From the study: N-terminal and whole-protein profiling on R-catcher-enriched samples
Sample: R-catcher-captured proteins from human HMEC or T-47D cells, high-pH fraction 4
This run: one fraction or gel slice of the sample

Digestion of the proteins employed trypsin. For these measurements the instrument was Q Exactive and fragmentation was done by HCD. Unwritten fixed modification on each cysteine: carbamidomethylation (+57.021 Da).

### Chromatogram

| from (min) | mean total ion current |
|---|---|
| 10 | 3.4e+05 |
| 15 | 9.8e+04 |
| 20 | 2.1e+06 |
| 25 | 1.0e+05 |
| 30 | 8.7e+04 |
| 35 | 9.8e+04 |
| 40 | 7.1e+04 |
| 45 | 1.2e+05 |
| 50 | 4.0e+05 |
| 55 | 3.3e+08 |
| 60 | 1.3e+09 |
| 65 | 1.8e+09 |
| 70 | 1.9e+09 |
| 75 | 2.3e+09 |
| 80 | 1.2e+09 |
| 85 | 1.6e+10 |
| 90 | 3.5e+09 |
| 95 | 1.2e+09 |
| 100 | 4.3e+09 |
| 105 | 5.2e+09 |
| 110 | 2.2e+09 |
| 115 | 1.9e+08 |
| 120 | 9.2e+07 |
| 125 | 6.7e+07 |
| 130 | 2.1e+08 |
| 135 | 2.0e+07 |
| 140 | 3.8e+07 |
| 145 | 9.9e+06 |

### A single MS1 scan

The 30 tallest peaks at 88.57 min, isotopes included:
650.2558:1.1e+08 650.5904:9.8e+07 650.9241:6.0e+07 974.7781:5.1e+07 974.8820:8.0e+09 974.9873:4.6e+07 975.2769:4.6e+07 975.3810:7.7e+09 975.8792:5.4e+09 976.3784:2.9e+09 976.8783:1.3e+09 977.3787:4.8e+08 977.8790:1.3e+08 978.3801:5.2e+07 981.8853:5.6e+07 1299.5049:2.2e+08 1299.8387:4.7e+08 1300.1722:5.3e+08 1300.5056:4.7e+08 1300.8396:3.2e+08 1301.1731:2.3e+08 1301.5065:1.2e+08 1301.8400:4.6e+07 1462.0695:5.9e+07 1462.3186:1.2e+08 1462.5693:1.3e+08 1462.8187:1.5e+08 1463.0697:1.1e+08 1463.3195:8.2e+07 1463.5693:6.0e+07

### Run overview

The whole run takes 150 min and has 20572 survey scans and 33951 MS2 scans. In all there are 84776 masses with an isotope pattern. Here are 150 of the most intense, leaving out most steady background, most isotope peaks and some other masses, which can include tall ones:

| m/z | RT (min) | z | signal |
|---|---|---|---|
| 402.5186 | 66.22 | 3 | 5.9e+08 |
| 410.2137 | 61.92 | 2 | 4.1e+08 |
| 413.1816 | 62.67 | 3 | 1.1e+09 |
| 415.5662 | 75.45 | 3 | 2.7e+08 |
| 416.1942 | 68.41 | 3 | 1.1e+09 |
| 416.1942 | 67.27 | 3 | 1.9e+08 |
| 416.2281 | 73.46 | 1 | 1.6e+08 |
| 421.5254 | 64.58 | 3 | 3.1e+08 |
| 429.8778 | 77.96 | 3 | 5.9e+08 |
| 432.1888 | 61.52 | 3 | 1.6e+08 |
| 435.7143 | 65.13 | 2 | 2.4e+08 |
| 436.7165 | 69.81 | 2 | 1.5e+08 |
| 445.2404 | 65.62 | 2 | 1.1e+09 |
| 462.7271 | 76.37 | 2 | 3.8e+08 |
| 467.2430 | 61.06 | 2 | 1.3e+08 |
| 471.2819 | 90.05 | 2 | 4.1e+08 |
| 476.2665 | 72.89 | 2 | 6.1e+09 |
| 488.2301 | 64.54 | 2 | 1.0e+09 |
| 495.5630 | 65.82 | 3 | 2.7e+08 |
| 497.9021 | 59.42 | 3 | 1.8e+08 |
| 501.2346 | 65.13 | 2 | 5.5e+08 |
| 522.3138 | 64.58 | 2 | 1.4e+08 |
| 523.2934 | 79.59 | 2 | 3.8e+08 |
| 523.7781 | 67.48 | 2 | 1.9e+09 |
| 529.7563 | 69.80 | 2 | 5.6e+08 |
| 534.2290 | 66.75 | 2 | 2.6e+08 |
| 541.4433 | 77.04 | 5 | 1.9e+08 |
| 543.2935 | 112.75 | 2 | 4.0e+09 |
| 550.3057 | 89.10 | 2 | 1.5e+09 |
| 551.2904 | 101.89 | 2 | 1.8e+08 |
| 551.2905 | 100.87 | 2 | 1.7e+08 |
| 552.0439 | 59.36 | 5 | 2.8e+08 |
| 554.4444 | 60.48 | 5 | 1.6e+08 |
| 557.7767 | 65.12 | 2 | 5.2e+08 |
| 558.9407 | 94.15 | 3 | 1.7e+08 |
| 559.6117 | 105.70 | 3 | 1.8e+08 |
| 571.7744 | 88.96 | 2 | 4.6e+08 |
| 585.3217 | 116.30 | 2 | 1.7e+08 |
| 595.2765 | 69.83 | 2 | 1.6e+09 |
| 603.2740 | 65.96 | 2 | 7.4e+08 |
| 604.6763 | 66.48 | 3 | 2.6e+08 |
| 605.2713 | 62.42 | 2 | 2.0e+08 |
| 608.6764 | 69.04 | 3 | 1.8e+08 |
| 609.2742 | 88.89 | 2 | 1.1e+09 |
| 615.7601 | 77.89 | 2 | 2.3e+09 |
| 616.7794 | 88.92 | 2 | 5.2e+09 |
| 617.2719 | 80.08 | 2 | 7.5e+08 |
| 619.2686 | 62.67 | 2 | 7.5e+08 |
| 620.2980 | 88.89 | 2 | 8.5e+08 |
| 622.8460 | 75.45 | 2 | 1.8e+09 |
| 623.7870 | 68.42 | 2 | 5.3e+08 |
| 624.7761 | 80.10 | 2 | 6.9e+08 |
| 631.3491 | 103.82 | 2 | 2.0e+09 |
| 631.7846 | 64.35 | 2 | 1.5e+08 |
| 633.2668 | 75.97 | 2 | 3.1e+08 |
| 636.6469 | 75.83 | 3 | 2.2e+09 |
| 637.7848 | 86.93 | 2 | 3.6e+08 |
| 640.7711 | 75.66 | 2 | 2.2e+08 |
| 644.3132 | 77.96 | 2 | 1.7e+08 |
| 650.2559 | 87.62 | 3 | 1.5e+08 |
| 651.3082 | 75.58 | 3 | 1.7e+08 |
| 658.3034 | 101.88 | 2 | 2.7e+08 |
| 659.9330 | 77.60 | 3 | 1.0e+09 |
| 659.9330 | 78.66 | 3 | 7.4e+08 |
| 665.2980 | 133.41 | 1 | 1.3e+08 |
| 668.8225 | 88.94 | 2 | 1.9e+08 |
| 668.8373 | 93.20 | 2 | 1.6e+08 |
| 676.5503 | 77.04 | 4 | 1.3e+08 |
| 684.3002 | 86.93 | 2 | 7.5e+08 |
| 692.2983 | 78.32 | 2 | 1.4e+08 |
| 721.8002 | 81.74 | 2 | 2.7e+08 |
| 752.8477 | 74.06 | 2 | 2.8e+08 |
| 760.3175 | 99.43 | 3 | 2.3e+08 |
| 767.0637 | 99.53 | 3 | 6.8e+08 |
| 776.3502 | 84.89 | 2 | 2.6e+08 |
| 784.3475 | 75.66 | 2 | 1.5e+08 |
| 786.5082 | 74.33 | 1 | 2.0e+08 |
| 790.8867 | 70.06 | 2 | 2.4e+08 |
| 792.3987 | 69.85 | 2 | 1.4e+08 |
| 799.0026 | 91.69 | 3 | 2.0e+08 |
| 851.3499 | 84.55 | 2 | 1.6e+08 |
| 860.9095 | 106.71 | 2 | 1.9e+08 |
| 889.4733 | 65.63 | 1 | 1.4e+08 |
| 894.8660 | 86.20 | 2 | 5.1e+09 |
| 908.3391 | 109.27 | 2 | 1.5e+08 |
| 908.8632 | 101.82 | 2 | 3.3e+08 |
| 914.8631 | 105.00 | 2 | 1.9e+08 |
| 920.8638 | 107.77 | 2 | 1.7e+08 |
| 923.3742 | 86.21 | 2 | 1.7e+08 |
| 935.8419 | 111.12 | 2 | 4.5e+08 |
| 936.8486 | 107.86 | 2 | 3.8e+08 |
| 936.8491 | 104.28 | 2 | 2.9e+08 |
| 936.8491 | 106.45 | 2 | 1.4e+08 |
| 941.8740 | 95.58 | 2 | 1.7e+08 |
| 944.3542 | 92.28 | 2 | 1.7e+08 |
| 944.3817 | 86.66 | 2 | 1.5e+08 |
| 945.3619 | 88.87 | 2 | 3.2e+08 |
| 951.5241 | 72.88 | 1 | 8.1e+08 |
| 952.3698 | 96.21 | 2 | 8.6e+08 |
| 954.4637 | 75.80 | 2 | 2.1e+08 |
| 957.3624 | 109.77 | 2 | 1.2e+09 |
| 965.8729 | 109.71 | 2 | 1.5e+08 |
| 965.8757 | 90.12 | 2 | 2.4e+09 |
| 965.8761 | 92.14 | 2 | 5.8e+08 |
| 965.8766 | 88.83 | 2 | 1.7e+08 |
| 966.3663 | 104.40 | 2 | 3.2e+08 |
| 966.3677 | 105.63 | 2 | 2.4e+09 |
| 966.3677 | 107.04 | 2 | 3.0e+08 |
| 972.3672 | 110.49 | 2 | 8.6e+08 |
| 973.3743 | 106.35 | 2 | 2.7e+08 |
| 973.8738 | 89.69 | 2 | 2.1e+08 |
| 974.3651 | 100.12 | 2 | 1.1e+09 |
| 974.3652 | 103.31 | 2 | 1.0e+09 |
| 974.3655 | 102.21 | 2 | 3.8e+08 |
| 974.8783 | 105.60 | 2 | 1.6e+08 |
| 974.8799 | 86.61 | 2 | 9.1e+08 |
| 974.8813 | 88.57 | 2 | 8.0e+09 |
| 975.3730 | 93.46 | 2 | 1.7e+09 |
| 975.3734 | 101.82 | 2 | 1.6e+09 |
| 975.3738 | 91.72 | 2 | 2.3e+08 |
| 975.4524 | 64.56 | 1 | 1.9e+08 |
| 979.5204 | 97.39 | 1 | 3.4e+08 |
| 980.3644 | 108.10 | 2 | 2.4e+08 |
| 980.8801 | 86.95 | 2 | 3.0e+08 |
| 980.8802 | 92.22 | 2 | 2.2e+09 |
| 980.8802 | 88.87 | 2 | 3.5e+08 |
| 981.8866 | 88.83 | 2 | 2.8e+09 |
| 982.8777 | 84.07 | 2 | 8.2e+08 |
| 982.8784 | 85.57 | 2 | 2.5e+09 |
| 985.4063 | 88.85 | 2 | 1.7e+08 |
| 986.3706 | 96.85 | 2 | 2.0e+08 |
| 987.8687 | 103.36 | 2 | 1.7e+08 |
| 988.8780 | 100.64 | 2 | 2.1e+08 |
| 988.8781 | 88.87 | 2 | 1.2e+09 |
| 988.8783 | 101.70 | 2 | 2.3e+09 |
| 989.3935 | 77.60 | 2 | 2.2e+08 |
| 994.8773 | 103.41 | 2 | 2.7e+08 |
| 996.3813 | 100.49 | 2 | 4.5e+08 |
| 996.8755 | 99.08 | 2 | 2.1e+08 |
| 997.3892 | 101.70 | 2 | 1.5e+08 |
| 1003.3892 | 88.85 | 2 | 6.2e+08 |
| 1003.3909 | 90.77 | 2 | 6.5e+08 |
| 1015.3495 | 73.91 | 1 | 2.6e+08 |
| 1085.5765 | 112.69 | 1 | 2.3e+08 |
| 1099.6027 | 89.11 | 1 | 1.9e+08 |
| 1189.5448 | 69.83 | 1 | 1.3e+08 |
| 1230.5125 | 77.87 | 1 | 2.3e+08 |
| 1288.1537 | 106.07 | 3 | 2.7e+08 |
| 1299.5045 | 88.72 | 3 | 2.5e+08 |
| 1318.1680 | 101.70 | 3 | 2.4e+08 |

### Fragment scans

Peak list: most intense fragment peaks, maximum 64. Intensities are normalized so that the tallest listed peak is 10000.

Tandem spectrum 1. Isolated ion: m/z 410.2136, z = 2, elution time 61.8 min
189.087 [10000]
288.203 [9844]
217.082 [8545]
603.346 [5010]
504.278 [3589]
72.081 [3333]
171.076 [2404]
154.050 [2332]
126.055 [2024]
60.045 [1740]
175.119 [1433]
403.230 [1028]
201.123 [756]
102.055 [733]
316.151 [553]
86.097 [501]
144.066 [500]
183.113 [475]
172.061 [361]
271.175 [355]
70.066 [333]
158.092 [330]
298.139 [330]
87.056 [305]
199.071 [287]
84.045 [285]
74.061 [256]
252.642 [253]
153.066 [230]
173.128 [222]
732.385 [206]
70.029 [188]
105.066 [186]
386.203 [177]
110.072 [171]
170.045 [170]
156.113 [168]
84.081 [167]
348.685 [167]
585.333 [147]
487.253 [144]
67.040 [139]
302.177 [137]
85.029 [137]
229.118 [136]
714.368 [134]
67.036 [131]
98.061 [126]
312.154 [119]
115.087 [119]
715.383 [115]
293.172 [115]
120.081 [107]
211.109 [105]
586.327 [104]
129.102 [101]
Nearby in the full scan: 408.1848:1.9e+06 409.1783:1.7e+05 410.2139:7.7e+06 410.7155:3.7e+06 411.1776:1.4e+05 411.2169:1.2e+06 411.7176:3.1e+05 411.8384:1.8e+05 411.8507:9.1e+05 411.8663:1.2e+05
Fragment matches:
- 175.119: y(1) +R
- 288.203: y(2) +L
- 403.230: y(3) +D
- 504.278: y(4) +T
- 252.642: y(4)²⁺
- 603.346: y(5) +V
- 302.177: y(5)²⁺
- 732.385: y(6) +E
- 217.082: b(2) +SE
- 316.151: b(3) +V
- 158.092: y(1)-NH3
- 271.175: y(2)-NH3
- 386.203: y(3)-NH3
- 487.253: y(4)-NH3
- 585.333: y(5)-H2O
- 293.172: y(5)-H2O²⁺
- 199.071: b(2)-H2O
- 298.139: b(3)-H2O
- 60.045: a(1)
- 189.087: a(2)
- 173.128: internal VT-CO
- 183.113: internal VT-H2O
- 201.123: internal VT
- 211.109: internal EV-H2O
- 229.118: internal EV
- 72.081: imm V
- 74.061: imm T
- 84.045: imm E-H2O
- 86.097: imm L/I
- 102.055: imm E
Peptide call: SEVTDLR
Certainty: confident, 99%

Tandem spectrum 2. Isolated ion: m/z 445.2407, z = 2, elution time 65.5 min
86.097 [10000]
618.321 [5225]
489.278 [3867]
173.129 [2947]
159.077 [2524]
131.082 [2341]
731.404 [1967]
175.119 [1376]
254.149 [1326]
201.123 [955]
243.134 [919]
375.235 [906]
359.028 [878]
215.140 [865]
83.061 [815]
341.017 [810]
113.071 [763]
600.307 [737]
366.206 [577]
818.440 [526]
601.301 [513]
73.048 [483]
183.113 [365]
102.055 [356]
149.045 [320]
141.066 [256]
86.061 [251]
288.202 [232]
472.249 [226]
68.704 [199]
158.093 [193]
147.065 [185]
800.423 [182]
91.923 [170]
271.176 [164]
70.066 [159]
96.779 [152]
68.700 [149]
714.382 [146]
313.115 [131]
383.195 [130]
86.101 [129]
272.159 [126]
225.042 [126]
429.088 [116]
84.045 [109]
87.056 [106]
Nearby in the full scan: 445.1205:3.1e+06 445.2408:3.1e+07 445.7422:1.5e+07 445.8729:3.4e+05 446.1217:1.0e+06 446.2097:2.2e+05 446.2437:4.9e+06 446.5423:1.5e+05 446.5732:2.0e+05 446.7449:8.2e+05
Fragment matches:
- 175.119: y(1) +R
- 288.202: y(2) +L
- 375.235: y(3) +S
- 489.278: y(4) +N
- 618.321: y(5) +E
- 731.404: y(6) +L
- 366.206: y(6)²⁺
- 818.440: y(7) +S
- 159.077: b(2) +AS
- 272.159: b(3) +L
- 158.093: y(1)-NH3
- 271.176: y(2)-NH3
- 472.249: y(4)-NH3
- 600.307: y(5)-H2O
- 714.382: y(6)-NH3
- 800.423: y(7)-H2O
- 141.066: b(2)-H2O
- 254.149: b(3)-H2O
- 383.195: b(4)-H2O
- 131.082: a(2)
- 173.129: internal SL-CO
- 183.113: internal SL-H2O
- 201.123: internal SL
- 215.140: internal LE-CO
- 243.134: internal LE
- 84.045: imm E-H2O
- 86.097: imm L/I
- 87.056: imm N
- 102.055: imm E
Peptide call: ASLENSLR
Certainty: confident, 99%

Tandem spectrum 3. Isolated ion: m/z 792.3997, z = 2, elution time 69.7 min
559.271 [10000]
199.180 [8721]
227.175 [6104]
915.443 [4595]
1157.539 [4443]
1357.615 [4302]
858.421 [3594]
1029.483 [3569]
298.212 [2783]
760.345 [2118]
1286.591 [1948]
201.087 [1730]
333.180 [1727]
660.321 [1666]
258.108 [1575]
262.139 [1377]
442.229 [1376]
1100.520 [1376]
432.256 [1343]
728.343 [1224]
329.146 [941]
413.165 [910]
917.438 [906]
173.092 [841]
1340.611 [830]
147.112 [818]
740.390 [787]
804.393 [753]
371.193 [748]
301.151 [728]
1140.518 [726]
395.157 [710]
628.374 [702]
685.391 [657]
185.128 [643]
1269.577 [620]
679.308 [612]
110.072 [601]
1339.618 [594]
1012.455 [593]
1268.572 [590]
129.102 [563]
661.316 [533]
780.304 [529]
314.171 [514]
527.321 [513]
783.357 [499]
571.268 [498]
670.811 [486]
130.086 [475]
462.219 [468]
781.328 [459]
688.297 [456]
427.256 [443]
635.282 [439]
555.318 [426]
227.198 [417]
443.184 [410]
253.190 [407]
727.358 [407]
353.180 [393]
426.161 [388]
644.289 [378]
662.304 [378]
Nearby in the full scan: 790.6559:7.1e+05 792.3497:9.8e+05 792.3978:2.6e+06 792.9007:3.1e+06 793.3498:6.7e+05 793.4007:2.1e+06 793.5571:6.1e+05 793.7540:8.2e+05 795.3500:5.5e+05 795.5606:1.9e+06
Fragment matches:
- 147.112: y(1) +K
- 262.139: y(2) +D
- 333.180: y(3) +A
- 462.219: y(4) +E
- 559.271: y(5) +P
- 660.321: y(6) +T
- 858.421: y(8) +PT
- 915.443: y(9) +G
- 1029.483: y(10) +N
- 1100.520: y(11) +A
- 1157.539: y(12) +G
- 1286.591: y(13) +E
- 1357.615: y(14) +A
- 679.308: y(14)²⁺
- 227.175: b(2) +II
- 298.212: b(3) +A
- 427.256: b(4) +E
- 555.318: b(6) +GA
- 129.102: y(1)-H2O
- 130.086: y(1)-NH3
- 1012.455: y(10)-NH3
- 1140.518: y(12)-NH3
- 1268.572: y(13)-H2O
- 635.282: y(13)-NH3²⁺
- 1339.618: y(14)-H2O
- 1340.611: y(14)-NH3
- 199.180: a(2)
- 527.321: a(6)
- 173.092: internal AE-CO
- 185.128: internal IA
- 201.087: internal AE
- 258.108: internal AEG
- 314.171: internal IAE
- 329.146: internal AEGA
- 371.193: internal IAEG
- 413.165: internal PEAD
- 1269.577: y(13)-H2O isotope
Peptide call: IIAEGANGPTTPEADK
Certainty: confident, 99%

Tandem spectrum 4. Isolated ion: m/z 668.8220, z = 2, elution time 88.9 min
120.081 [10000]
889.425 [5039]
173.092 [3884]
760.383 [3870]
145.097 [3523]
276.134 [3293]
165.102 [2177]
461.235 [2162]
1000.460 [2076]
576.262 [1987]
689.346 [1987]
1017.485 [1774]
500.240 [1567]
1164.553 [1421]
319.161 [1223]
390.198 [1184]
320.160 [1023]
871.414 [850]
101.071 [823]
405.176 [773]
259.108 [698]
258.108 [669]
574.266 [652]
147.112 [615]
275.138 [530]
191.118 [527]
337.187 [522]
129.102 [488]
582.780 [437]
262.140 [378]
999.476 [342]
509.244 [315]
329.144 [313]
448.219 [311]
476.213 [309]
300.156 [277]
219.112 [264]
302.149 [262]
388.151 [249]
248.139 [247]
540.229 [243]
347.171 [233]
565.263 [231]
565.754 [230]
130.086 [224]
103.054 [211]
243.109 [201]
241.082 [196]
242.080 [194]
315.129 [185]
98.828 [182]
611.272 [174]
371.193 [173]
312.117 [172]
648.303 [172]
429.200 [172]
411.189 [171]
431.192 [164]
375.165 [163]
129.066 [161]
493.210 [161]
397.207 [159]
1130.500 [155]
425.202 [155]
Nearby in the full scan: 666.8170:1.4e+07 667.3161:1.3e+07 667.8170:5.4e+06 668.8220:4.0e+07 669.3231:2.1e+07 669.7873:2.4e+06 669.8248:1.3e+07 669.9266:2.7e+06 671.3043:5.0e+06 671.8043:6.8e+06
Fragment matches:
- 147.112: y(1) +K
- 262.140: y(2) +D
- 319.161: y(3) +G
- 390.198: y(4) +A
- 461.235: y(5) +A
- 576.262: y(6) +D
- 689.346: y(7) +L
- 760.383: y(8) +A
- 889.425: y(9) +E
- 1017.485: y(10) +Q
- 509.244: y(10)²⁺
- 1164.553: y(11) +F
- 582.780: y(11)²⁺
- 173.092: b(2) +TA
- 320.160: b(3) +F
- 448.219: b(4) +Q
- 648.303: b(6) +EA
- 129.102: y(1)-H2O
- 130.086: y(1)-NH3
- 871.414: y(9)-H2O
- 999.476: y(10)-H2O
- 500.240: y(10)-H2O²⁺
- 574.266: y(11)-NH3²⁺
- 302.149: b(3)-H2O
- 431.192: b(4)-NH3
- 145.097: a(2)
- 129.066: internal AG
- 191.118: internal AF-CO
- 219.112: internal AF
- 248.139: internal FQ-CO
- 258.108: internal QE
- 276.134: internal FQ
- 300.156: internal ALD
- 315.129: internal DAAG
- 329.144: internal QEA
- 347.171: internal AFQ
- 371.193: internal ALDA
- 405.176: internal FQE
- 429.200: internal EALD
- 476.213: internal AFQE
- 101.071: imm Q
- 120.081: imm F
Peptide call: TAFQEALDAAGDK
Certainty: confident, 99%

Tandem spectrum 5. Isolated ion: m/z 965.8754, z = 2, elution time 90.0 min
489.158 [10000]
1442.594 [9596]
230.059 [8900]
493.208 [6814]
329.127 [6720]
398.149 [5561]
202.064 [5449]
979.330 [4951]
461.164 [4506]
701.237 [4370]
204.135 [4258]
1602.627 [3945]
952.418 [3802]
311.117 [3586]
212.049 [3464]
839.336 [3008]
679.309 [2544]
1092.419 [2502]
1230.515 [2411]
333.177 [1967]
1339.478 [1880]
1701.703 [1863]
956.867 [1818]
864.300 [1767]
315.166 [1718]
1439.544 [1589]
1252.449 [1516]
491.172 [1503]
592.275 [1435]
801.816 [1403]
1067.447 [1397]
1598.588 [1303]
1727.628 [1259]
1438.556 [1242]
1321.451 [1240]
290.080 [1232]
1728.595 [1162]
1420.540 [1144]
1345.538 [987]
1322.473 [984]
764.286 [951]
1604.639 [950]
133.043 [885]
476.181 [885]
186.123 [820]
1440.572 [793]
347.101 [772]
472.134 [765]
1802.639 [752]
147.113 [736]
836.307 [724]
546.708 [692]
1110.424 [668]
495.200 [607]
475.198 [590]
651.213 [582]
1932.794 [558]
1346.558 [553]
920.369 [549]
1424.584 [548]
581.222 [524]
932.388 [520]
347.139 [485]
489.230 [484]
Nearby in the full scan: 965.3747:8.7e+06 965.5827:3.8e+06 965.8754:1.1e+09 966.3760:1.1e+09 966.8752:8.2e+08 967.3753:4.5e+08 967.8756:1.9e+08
Fragment matches:
- 147.113: y(1) +K
- 204.135: y(2) +G
- 333.177: y(3) +E
- 493.208: y(4) +C
- 592.275: y(5) +V
- 679.309: y(6) +S
- 839.336: y(7) +C
- 952.418: y(8) +L
- 1067.447: y(9) +D
- 1230.515: y(10) +Y
- 1345.538: y(11) +D
- 1442.594: y(12) +P
- 1602.627: y(13) +C
- 801.816: y(13)²⁺
- 1701.703: y(14) +V
- 230.059: b(2) +CS(-h2o)
- 329.127: b(3) +V
- 489.158: b(4) +C
- 701.237: b(6) +PD
- 864.300: b(7) +Y
- 979.330: b(8) +D
- 1092.419: b(9) +L
- 1252.449: b(10) +C
- 1339.478: b(11) +S
- 1438.556: b(12) +V
- 1598.588: b(13) +C
- 1727.628: b(14) +E
- 186.123: y(2)-H2O
- 315.166: y(3)-H2O
- 475.198: y(4)-H2O
- 476.181: y(4)-NH3
- 1424.584: y(12)-H2O
- 212.049: b(2)-H2O
- 311.117: b(3)-H2O
- 1321.451: b(11)-H2O
- 1420.540: b(12)-H2O
- 133.043: a(1)
- 202.064: a(2)
- 461.164: a(4)
- 836.307: a(7)
- 956.867: prec-H2O²⁺
- 290.080: internal CE
- 347.101: internal CEG
- 347.139: internal CSV
Peptide call: CS(-h2o)VCPDYDLCSVCEGK
Certainty: fairly confident, 90%

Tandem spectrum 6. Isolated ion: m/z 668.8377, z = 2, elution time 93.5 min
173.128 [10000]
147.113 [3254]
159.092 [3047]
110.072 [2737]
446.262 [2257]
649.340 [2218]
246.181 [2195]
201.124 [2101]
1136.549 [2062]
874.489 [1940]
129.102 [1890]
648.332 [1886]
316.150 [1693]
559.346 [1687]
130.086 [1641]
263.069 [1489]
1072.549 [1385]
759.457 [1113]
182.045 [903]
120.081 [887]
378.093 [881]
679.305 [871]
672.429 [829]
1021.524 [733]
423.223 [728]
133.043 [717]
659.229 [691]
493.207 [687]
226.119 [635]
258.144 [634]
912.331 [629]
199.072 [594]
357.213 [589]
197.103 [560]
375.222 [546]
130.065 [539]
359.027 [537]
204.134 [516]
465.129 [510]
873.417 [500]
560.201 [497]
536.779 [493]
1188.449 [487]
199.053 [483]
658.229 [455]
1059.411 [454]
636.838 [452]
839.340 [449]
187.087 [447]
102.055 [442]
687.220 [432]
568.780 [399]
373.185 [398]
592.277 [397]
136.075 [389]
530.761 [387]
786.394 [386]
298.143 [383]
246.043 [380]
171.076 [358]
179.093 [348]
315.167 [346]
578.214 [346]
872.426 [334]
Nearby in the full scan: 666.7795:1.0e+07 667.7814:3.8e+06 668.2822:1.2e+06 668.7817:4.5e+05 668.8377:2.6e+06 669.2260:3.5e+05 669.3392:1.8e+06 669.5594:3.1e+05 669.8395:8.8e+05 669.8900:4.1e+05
Fragment matches:
- 147.113: y(1) +K
- 246.181: y(2) +V
- 375.222: y(3) +E
- 446.262: y(4) +A
- 559.346: y(5) +I
- 672.429: y(6) +I
- 759.457: y(7) +S
- 874.489: y(8) +D
- 1021.524: y(9) +M(ox)
- 1136.549: y(10) +D
- 568.780: y(10)²⁺
- 201.124: b(2) +SL
- 316.150: b(3) +D
- 578.214: b(5) +M(ox)D
- 129.102: y(1)-H2O
- 130.086: y(1)-NH3
- 357.213: y(3)-H2O
- 1072.549: y(10)-CH4SO
- 536.779: y(10)-CH4SO²⁺
- 298.143: b(3)-H2O
- 560.201: b(5)-H2O
- 173.128: a(2)
- 636.838: prec-CH4SO²⁺
- 263.069: internal DM(ox)
- 465.129: internal DM(ox)DS
- 102.055: imm E
Peptide call: SLDM(ox)DSIIAEVK
Certainty: confident, 99%

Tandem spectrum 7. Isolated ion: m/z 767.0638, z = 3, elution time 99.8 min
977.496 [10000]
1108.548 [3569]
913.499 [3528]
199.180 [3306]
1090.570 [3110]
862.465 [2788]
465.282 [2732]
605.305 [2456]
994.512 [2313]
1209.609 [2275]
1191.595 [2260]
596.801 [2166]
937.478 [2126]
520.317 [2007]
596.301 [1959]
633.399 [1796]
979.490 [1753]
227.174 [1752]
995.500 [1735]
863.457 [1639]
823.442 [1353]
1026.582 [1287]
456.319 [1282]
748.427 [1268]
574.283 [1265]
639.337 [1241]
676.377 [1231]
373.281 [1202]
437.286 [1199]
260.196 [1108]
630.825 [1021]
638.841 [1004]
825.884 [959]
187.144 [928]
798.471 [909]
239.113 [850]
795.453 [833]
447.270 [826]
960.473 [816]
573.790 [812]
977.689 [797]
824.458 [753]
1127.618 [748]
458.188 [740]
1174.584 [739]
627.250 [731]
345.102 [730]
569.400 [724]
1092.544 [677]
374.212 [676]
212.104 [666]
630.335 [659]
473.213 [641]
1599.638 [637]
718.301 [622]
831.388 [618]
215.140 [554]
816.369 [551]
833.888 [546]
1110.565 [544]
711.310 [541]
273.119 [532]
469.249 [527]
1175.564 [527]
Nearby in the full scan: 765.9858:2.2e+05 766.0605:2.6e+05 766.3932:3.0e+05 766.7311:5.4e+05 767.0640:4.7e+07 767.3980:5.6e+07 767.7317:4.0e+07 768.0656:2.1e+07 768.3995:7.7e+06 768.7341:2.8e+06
Fragment matches:
- 260.196: y(2) +IK
- 373.281: y(3) +L
- 187.144: y(3)²⁺
- 520.317: y(4) +M(ox)
- 633.399: y(5) +I
- 748.427: y(6) +D
- 862.465: y(7) +N
- 977.496: y(8) +D
- 1090.570: y(9) +L
- 227.174: b(2) +II
- 465.282: b(4) +TH
- 676.377: b(6) +PN
- 823.442: b(7) +F
- 937.478: b(8) +N
- 469.249: b(8)²⁺
- 994.512: b(9) +G
- 1108.548: b(10) +N
- 1209.609: b(11) +T
- 605.305: b(11)²⁺
- 833.888: b(15)²⁺
- 456.319: y(4)-CH4SO
- 569.400: y(5)-CH4SO
- 798.471: y(7)-CH4SO
- 913.499: y(8)-CH4SO
- 960.473: y(8)-NH3
- 1026.582: y(9)-CH4SO
- 1174.584: y(10)-NH3
- 447.270: b(4)-H2O
- 1191.595: b(11)-H2O
- 596.301: b(11)-H2O²⁺
- 596.801: b(11)-NH3²⁺
- 199.180: a(2)
- 437.286: a(4)
- 795.453: a(7)
- 212.104: internal PN
- 215.140: internal IT
- 239.113: internal TH
- 273.119: internal GNT
- 345.102: internal DND
- 374.212: internal IM(ox)L
- 458.188: internal LDND
- 473.213: internal PNFN
Peptide call: IITHPNFNGNTLDNDIM(ox)LIK
Certainty: confident, 99%

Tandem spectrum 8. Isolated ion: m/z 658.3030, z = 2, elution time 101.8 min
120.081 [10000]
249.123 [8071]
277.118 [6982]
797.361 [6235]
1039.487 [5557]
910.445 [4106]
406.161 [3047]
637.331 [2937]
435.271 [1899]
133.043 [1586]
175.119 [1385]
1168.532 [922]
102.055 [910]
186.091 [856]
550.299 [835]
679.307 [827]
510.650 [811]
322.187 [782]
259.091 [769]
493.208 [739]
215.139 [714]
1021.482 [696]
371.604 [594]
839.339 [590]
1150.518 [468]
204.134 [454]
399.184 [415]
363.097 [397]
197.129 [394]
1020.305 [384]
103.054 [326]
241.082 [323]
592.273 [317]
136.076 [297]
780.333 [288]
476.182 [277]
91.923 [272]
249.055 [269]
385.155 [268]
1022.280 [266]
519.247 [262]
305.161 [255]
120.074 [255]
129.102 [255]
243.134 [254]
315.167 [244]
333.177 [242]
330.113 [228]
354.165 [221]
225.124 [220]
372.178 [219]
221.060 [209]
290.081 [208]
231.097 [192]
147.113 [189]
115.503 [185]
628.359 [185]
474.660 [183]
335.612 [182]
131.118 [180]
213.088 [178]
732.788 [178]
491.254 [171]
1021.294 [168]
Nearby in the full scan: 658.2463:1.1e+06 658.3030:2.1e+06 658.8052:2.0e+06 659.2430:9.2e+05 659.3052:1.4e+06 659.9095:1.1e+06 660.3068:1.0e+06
Fragment matches:
- 175.119: y(1) +R
- 322.187: y(2) +F
- 435.271: y(3) +L
- 550.299: y(4) +D
- 637.331: y(5) +S
- 797.361: y(6) +C
- 399.184: y(6)²⁺
- 910.445: y(7) +L
- 1039.487: y(8) +E
- 1168.532: y(9) +E
- 277.118: b(2) +FE
- 406.161: b(3) +E
- 519.247: b(4) +L
- 305.161: y(2)-NH3
- 780.333: y(6)-NH3
- 1021.482: y(8)-H2O
- 1150.518: y(9)-H2O
- 249.123: a(2)
- 215.139: internal EL-CO
- 225.124: internal EL-H2O
- 231.097: internal EE-CO
- 241.082: internal EE-H2O
- 243.134: internal EL
- 259.091: internal EE
- 354.165: internal EEL-H2O
- 363.097: internal CSD
- 372.178: internal EEL
- 476.182: internal LCSD
- 102.055: imm E
- 120.081: imm F
- 133.043: imm C(cam)
Peptide call: FEELCSDLFR
Certainty: confident, 99%

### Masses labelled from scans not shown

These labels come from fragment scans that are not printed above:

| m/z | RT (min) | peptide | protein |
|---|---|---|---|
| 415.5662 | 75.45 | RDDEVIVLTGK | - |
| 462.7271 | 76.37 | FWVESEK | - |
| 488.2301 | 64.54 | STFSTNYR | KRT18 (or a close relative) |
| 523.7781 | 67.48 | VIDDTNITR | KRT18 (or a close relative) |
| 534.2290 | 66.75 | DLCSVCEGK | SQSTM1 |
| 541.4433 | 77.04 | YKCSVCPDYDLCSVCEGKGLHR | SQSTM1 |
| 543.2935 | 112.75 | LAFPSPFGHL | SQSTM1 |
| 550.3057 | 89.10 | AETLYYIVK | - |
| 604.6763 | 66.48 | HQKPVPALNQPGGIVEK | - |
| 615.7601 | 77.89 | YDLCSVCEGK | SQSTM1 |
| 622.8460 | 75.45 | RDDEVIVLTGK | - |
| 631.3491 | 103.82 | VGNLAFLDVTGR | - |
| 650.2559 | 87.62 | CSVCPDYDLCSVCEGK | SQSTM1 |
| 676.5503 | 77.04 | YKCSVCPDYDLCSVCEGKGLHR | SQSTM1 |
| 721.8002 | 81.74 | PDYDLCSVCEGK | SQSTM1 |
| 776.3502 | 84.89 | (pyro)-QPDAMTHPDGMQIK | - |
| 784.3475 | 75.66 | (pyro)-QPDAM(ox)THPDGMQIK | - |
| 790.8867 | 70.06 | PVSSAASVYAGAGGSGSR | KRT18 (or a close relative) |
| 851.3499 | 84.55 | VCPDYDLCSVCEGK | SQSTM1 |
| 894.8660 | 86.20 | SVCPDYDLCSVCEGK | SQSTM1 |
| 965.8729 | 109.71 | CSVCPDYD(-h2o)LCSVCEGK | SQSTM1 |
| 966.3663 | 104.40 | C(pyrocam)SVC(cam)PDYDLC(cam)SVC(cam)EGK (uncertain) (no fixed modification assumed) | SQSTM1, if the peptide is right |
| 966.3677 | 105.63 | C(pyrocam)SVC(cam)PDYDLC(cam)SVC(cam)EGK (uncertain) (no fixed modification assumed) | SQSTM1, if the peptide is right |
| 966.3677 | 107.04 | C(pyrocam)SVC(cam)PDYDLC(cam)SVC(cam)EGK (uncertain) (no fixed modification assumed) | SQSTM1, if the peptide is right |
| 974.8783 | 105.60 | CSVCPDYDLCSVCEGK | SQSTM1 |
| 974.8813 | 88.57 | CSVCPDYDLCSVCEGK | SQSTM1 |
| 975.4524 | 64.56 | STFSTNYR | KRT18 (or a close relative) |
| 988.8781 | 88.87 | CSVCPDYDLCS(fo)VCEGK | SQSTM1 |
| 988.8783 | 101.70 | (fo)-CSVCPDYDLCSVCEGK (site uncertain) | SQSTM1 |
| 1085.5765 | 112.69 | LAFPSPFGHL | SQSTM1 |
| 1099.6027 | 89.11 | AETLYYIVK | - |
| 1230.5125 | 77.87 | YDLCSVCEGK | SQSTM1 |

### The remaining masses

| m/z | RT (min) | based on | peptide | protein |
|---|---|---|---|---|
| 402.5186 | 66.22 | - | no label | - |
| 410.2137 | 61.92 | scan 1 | SEVTDLR | KRT19 (or a close relative) |
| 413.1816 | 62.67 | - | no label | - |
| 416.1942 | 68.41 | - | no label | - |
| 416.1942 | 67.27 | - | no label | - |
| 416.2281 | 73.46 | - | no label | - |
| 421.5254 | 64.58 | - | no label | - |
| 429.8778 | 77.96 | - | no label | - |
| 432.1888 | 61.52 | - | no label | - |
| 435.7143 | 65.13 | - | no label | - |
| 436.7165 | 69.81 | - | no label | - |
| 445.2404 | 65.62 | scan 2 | ASLENSLR | KRT18 (or a close relative) |
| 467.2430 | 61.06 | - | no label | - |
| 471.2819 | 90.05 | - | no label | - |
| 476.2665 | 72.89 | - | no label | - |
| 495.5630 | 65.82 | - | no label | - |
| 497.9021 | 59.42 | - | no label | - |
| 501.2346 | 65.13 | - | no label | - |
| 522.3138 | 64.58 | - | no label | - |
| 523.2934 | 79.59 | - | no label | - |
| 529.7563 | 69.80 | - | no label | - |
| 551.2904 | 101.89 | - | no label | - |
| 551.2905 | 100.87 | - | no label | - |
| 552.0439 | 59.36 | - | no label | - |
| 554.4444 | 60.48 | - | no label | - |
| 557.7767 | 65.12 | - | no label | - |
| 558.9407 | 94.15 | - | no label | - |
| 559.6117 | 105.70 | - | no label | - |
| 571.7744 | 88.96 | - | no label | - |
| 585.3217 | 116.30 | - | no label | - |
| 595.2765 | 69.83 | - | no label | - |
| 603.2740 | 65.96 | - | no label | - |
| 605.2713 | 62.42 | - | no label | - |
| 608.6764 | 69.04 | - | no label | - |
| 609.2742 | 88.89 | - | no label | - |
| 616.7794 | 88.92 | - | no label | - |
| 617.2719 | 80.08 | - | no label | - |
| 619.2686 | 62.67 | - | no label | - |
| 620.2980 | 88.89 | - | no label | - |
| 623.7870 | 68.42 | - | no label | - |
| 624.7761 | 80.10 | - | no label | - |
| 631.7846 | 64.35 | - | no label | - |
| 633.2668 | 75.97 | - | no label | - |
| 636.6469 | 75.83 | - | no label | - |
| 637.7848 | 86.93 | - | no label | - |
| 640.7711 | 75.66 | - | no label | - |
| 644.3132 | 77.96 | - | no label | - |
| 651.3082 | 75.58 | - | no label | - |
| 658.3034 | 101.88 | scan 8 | FEELCSDLFR | HSPA1A (or a close relative) |
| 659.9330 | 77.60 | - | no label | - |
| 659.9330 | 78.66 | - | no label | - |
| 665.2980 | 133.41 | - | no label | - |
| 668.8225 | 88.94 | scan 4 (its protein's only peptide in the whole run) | TAFQEALDAAGDK | TXN (rests on one peptide) |
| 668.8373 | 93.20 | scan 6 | SLDM(ox)DSIIAEVK | KRT8 (or a close relative) |
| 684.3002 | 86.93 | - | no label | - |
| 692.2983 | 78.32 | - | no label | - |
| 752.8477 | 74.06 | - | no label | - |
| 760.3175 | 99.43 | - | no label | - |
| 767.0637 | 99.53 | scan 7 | IITHPNFNGNTLDNDIM(ox)LIK | Trypsin (P00761) of Sus scrofa, a contaminant |
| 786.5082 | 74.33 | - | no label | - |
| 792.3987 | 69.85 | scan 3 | IIAEGANGPTTPEADK | GLUD1 (or a close relative) |
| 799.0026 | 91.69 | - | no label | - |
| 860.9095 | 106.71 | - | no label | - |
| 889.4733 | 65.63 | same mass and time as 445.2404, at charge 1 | ASLENSLR | KRT18 (or a close relative) |
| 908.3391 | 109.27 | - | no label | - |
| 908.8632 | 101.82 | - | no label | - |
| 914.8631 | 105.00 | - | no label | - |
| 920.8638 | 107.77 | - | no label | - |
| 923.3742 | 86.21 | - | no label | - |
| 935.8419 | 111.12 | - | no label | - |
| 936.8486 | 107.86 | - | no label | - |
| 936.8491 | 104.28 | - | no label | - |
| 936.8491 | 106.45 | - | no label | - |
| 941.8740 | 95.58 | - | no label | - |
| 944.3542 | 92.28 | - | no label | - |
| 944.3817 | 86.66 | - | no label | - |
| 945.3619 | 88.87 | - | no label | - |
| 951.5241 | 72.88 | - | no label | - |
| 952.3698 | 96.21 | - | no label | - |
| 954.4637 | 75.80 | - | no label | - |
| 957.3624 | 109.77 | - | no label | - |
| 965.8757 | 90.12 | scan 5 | CS(-h2o)VCPDYDLCSVCEGK | SQSTM1 |
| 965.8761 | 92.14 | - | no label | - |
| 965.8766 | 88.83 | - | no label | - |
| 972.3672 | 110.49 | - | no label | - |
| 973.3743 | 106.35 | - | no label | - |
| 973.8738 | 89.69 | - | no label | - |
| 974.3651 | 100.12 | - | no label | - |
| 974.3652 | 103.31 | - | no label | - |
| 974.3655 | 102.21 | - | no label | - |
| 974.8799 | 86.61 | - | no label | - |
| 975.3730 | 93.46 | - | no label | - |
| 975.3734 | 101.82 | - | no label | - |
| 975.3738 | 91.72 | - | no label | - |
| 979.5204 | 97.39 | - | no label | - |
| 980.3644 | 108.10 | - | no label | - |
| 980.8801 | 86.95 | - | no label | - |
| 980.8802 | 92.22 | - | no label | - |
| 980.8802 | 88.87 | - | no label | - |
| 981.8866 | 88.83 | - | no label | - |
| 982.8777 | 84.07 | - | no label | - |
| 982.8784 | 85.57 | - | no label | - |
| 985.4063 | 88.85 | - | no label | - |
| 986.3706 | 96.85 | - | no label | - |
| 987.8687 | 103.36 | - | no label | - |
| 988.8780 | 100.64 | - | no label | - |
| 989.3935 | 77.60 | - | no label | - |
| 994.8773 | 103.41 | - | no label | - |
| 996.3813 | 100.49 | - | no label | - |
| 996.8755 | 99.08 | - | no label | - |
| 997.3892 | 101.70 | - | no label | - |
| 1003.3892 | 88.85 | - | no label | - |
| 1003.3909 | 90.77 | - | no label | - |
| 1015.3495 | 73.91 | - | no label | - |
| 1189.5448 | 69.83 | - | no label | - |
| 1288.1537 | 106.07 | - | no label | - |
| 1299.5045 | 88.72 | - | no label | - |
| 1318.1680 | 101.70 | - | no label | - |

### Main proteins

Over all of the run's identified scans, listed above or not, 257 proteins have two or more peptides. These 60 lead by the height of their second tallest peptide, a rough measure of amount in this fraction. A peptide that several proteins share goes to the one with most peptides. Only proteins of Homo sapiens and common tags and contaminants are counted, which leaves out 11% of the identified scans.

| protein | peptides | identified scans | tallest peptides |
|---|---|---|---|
| Sequestosome-1 (SQSTM1, Q13501) | 23 | 309 | 8.0e+09 5.1e+09 4.0e+09 |
| Keratin, type I cytoskeletal 18 (KRT18, P05783) | 17 | 45 | 1.9e+09 1.1e+09 1.0e+09 |
| Heat shock 70 kDa protein 1A (HSPA1A, P0DMV8) | 10 | 15 | 2.7e+08 2.0e+08 5.6e+06 |
| Keratin, type I cytoskeletal 19 (KRT19, P08727) | 27 | 44 | 4.1e+08 1.3e+08 8.9e+07 |
| Keratin, type II cytoskeletal 8 (KRT8, P05787) | 39 | 85 | 1.6e+08 1.0e+08 7.0e+07 |
| Glutamate dehydrogenase 1, mitochondrial (GLUD1, P00367) | 10 | 22 | 1.4e+08 9.3e+07 6.9e+07 |
| Keratin, type II cytoskeletal 1 (KRT1, P04264), a common contaminant | 5 | 8 | 1.1e+08 8.4e+07 4.5e+07 |
| Heat shock cognate 71 kDa protein (HSPA8, P11142) | 12 | 25 | 2.6e+08 8.3e+07 4.7e+07 |
| Methylcrotonoyl-CoA carboxylase beta chain, mitochondrial (MCCC2, Q9HCC0) | 7 | 17 | 8.8e+07 7.6e+07 4.4e+06 |
| Trypsin (P00761, Sus scrofa), a common contaminant | 6 | 13 | 6.8e+08 6.2e+07 4.2e+06 |
| Acetyl-CoA carboxylase 1 (ACACA, Q13085) | 14 | 16 | 6.7e+07 3.3e+07 1.4e+07 |
| Peroxiredoxin-4 (PRDX4, Q13162) | 4 | 6 | 3.2e+07 3.0e+07 1.7e+06 |
| Ferrochelatase, mitochondrial (FECH, P22830) | 7 | 13 | 3.8e+07 2.4e+07 1.7e+07 |
| Peptidyl-prolyl cis-trans isomerase FKBP10 (FKBP10, Q96AY3) | 6 | 8 | 2.8e+07 2.1e+07 1.9e+07 |
| Protein NipSnap homolog 2 (NIPSNAP2, O75323) | 7 | 14 | 2.8e+07 1.8e+07 3.9e+06 |
| Keratin, type II cytoskeletal 7 (KRT7, P08729) | 4 | 7 | 2.6e+07 1.7e+07 1.3e+06 |
| Anterior gradient protein 2 homolog (AGR2, O95994) | 8 | 17 | 7.3e+07 1.6e+07 9.0e+06 |
| Glutathione S-transferase LANCL1 (LANCL1, O43813) | 5 | 7 | 2.9e+07 1.6e+07 1.4e+07 |
| Heat shock 70 kDa protein 6 (HSPA6, P17066) | 4 | 6 | 4.4e+07 1.6e+07 8.8e+06 |
| Protein NipSnap homolog 3A (NIPSNAP3A, Q9UFN0) | 9 | 12 | 2.4e+07 1.5e+07 8.2e+06 |
| Pyruvate carboxylase, mitochondrial (PC, P11498) | 8 | 12 | 2.8e+07 1.5e+07 6.3e+06 |
| RNA-binding protein FUS (FUS, P35637) | 4 | 5 | 1.9e+07 1.3e+07 9.0e+06 |
| Tubulin alpha-1A chain (TUBA1A, Q71U36) (or a close relative) | 4 | 10 | 1.2e+08 1.1e+07 1.2e+06 |
| Heterogeneous nuclear ribonucleoprotein M (HNRNPM, P52272) | 3 | 4 | 4.6e+07 1.1e+07 5.4e+05 |
| Large ribosomal subunit protein mL46 (MRPL46, Q9H2W6) | 3 | 5 | 1.2e+07 1.0e+07 6.2e+06 |
| Large ribosomal subunit protein uL13m (MRPL13, Q9BYD1) | 2 | 3 | 1.1e+07 9.0e+06 |
| Heterogeneous nuclear ribonucleoprotein F (HNRNPF, P52597) | 2 | 9 | 1.6e+07 8.9e+06 |
| Delta-1-pyrroline-5-carboxylate dehydrogenase, mitochondrial (ALDH4A1, P30038) | 4 | 4 | 9.2e+06 8.9e+06 9.7e+05 |
| Lon protease homolog, mitochondrial (LONP1, P36776) | 4 | 5 | 1.3e+07 7.0e+06 3.6e+06 |
| Protein SET (SET, Q01105) | 6 | 7 | 5.5e+07 6.9e+06 2.3e+06 |
| Calmodulin-1 (CALM1, P0DP23) | 3 | 3 | 9.0e+06 6.2e+06 1.5e+06 |
| Small ribosomal subunit protein mS29 (DAP3, P51398) | 2 | 2 | 6.6e+06 6.0e+06 |
| Elongation factor 2 (EEF2, P13639) | 2 | 2 | 1.0e+07 5.8e+06 |
| Large ribosomal subunit protein eL24 (RPL24, P83731) | 3 | 3 | 6.0e+06 5.7e+06 1.3e+06 |
| Structural maintenance of chromosomes protein 2 (SMC2, O95347) | 6 | 6 | 5.8e+06 5.5e+06 2.3e+06 |
| Single-stranded DNA-binding protein, mitochondrial (SSBP1, Q04837) | 2 | 2 | 1.2e+07 5.5e+06 |
| Ubiquitin carboxyl-terminal hydrolase 7 (USP7, Q93009) | 4 | 5 | 1.1e+07 5.1e+06 1.8e+06 |
| Large ribosomal subunit protein uL11m (MRPL11, Q9Y3B7) | 3 | 3 | 6.5e+06 5.0e+06 4.0e+06 |
| Mitochondrial-processing peptidase subunit beta (PMPCB, O75439) | 2 | 2 | 8.8e+06 5.0e+06 |
| Epiplakin (EPPK1, P58107) | 10 | 12 | 9.9e+06 4.9e+06 2.4e+06 |
| Thioredoxin domain-containing protein 5 (TXNDC5, Q8NBS9) | 4 | 4 | 9.2e+06 4.8e+06 4.8e+06 |
| Propionyl-CoA carboxylase beta chain, mitochondrial (PCCB, P05166) | 3 | 3 | 8.5e+06 4.8e+06 9.2e+05 |
| Angiomotin-like protein 2 (AMOTL2, Q9Y2J4) | 4 | 5 | 7.8e+06 4.7e+06 3.3e+06 |
| Propionyl-CoA carboxylase alpha chain, mitochondrial (PCCA, P05165) | 5 | 6 | 9.9e+06 4.6e+06 3.8e+06 |
| Clusterin (CLU, P10909) | 2 | 2 | 6.3e+06 4.5e+06 |
| Structural maintenance of chromosomes protein 4 (SMC4, Q9NTJ3) | 4 | 4 | 4.8e+06 4.4e+06 2.6e+06 |
| Eukaryotic initiation factor 4A-I (EIF4A1, P60842) | 3 | 4 | 4.6e+06 4.3e+06 2.0e+06 |
| Large ribosomal subunit protein uL29m (MRPL47, Q9HD33) | 2 | 3 | 7.3e+06 4.3e+06 |
| Large ribosomal subunit protein mL62 (MRPL58, Q14197) | 2 | 3 | 4.4e+06 4.2e+06 |
| Neuroblast differentiation-associated protein AHNAK (AHNAK, Q09666) | 11 | 12 | 5.8e+06 4.0e+06 2.0e+06 |
| Succinate dehydrogenase [ubiquinone] flavoprotein subunit, mitochondrial (SDHA, P31040) | 2 | 2 | 5.2e+06 4.0e+06 |
| Sarcoplasmic/endoplasmic reticulum calcium ATPase 2 (ATP2A2, P16615) | 3 | 4 | 5.3e+06 3.9e+06 2.7e+06 |
| Ubiquitin-associated protein 2-like (UBAP2L, Q14157) | 2 | 3 | 6.3e+06 3.7e+06 |
| Large ribosomal subunit protein mL64 (GADD45GIP1, Q8TAE8) | 2 | 3 | 1.3e+07 3.7e+06 |
| Tubulin beta-4B chain (TUBB4B, P68371) (or a close relative) | 5 | 18 | 6.4e+07 3.6e+06 3.3e+06 |
| Transferrin receptor protein 1 (TFRC, P02786) | 3 | 3 | 1.3e+07 3.6e+06 3.2e+06 |
| Epidermal growth factor receptor kinase substrate 8-like protein 1 (EPS8L1, Q8TE68) | 2 | 2 | 3.9e+06 3.6e+06 |
| Desmoplakin (DSP, P15924) | 10 | 11 | 5.3e+06 3.5e+06 2.9e+06 |
| Zinc finger transcription factor Trps1 (TRPS1, Q9UHF7) | 4 | 4 | 3.8e+06 3.4e+06 1.3e+06 |
| Probable ATP-dependent RNA helicase DDX5 (DDX5, P17844) | 3 | 3 | 4.7e+06 3.4e+06 1.6e+06 |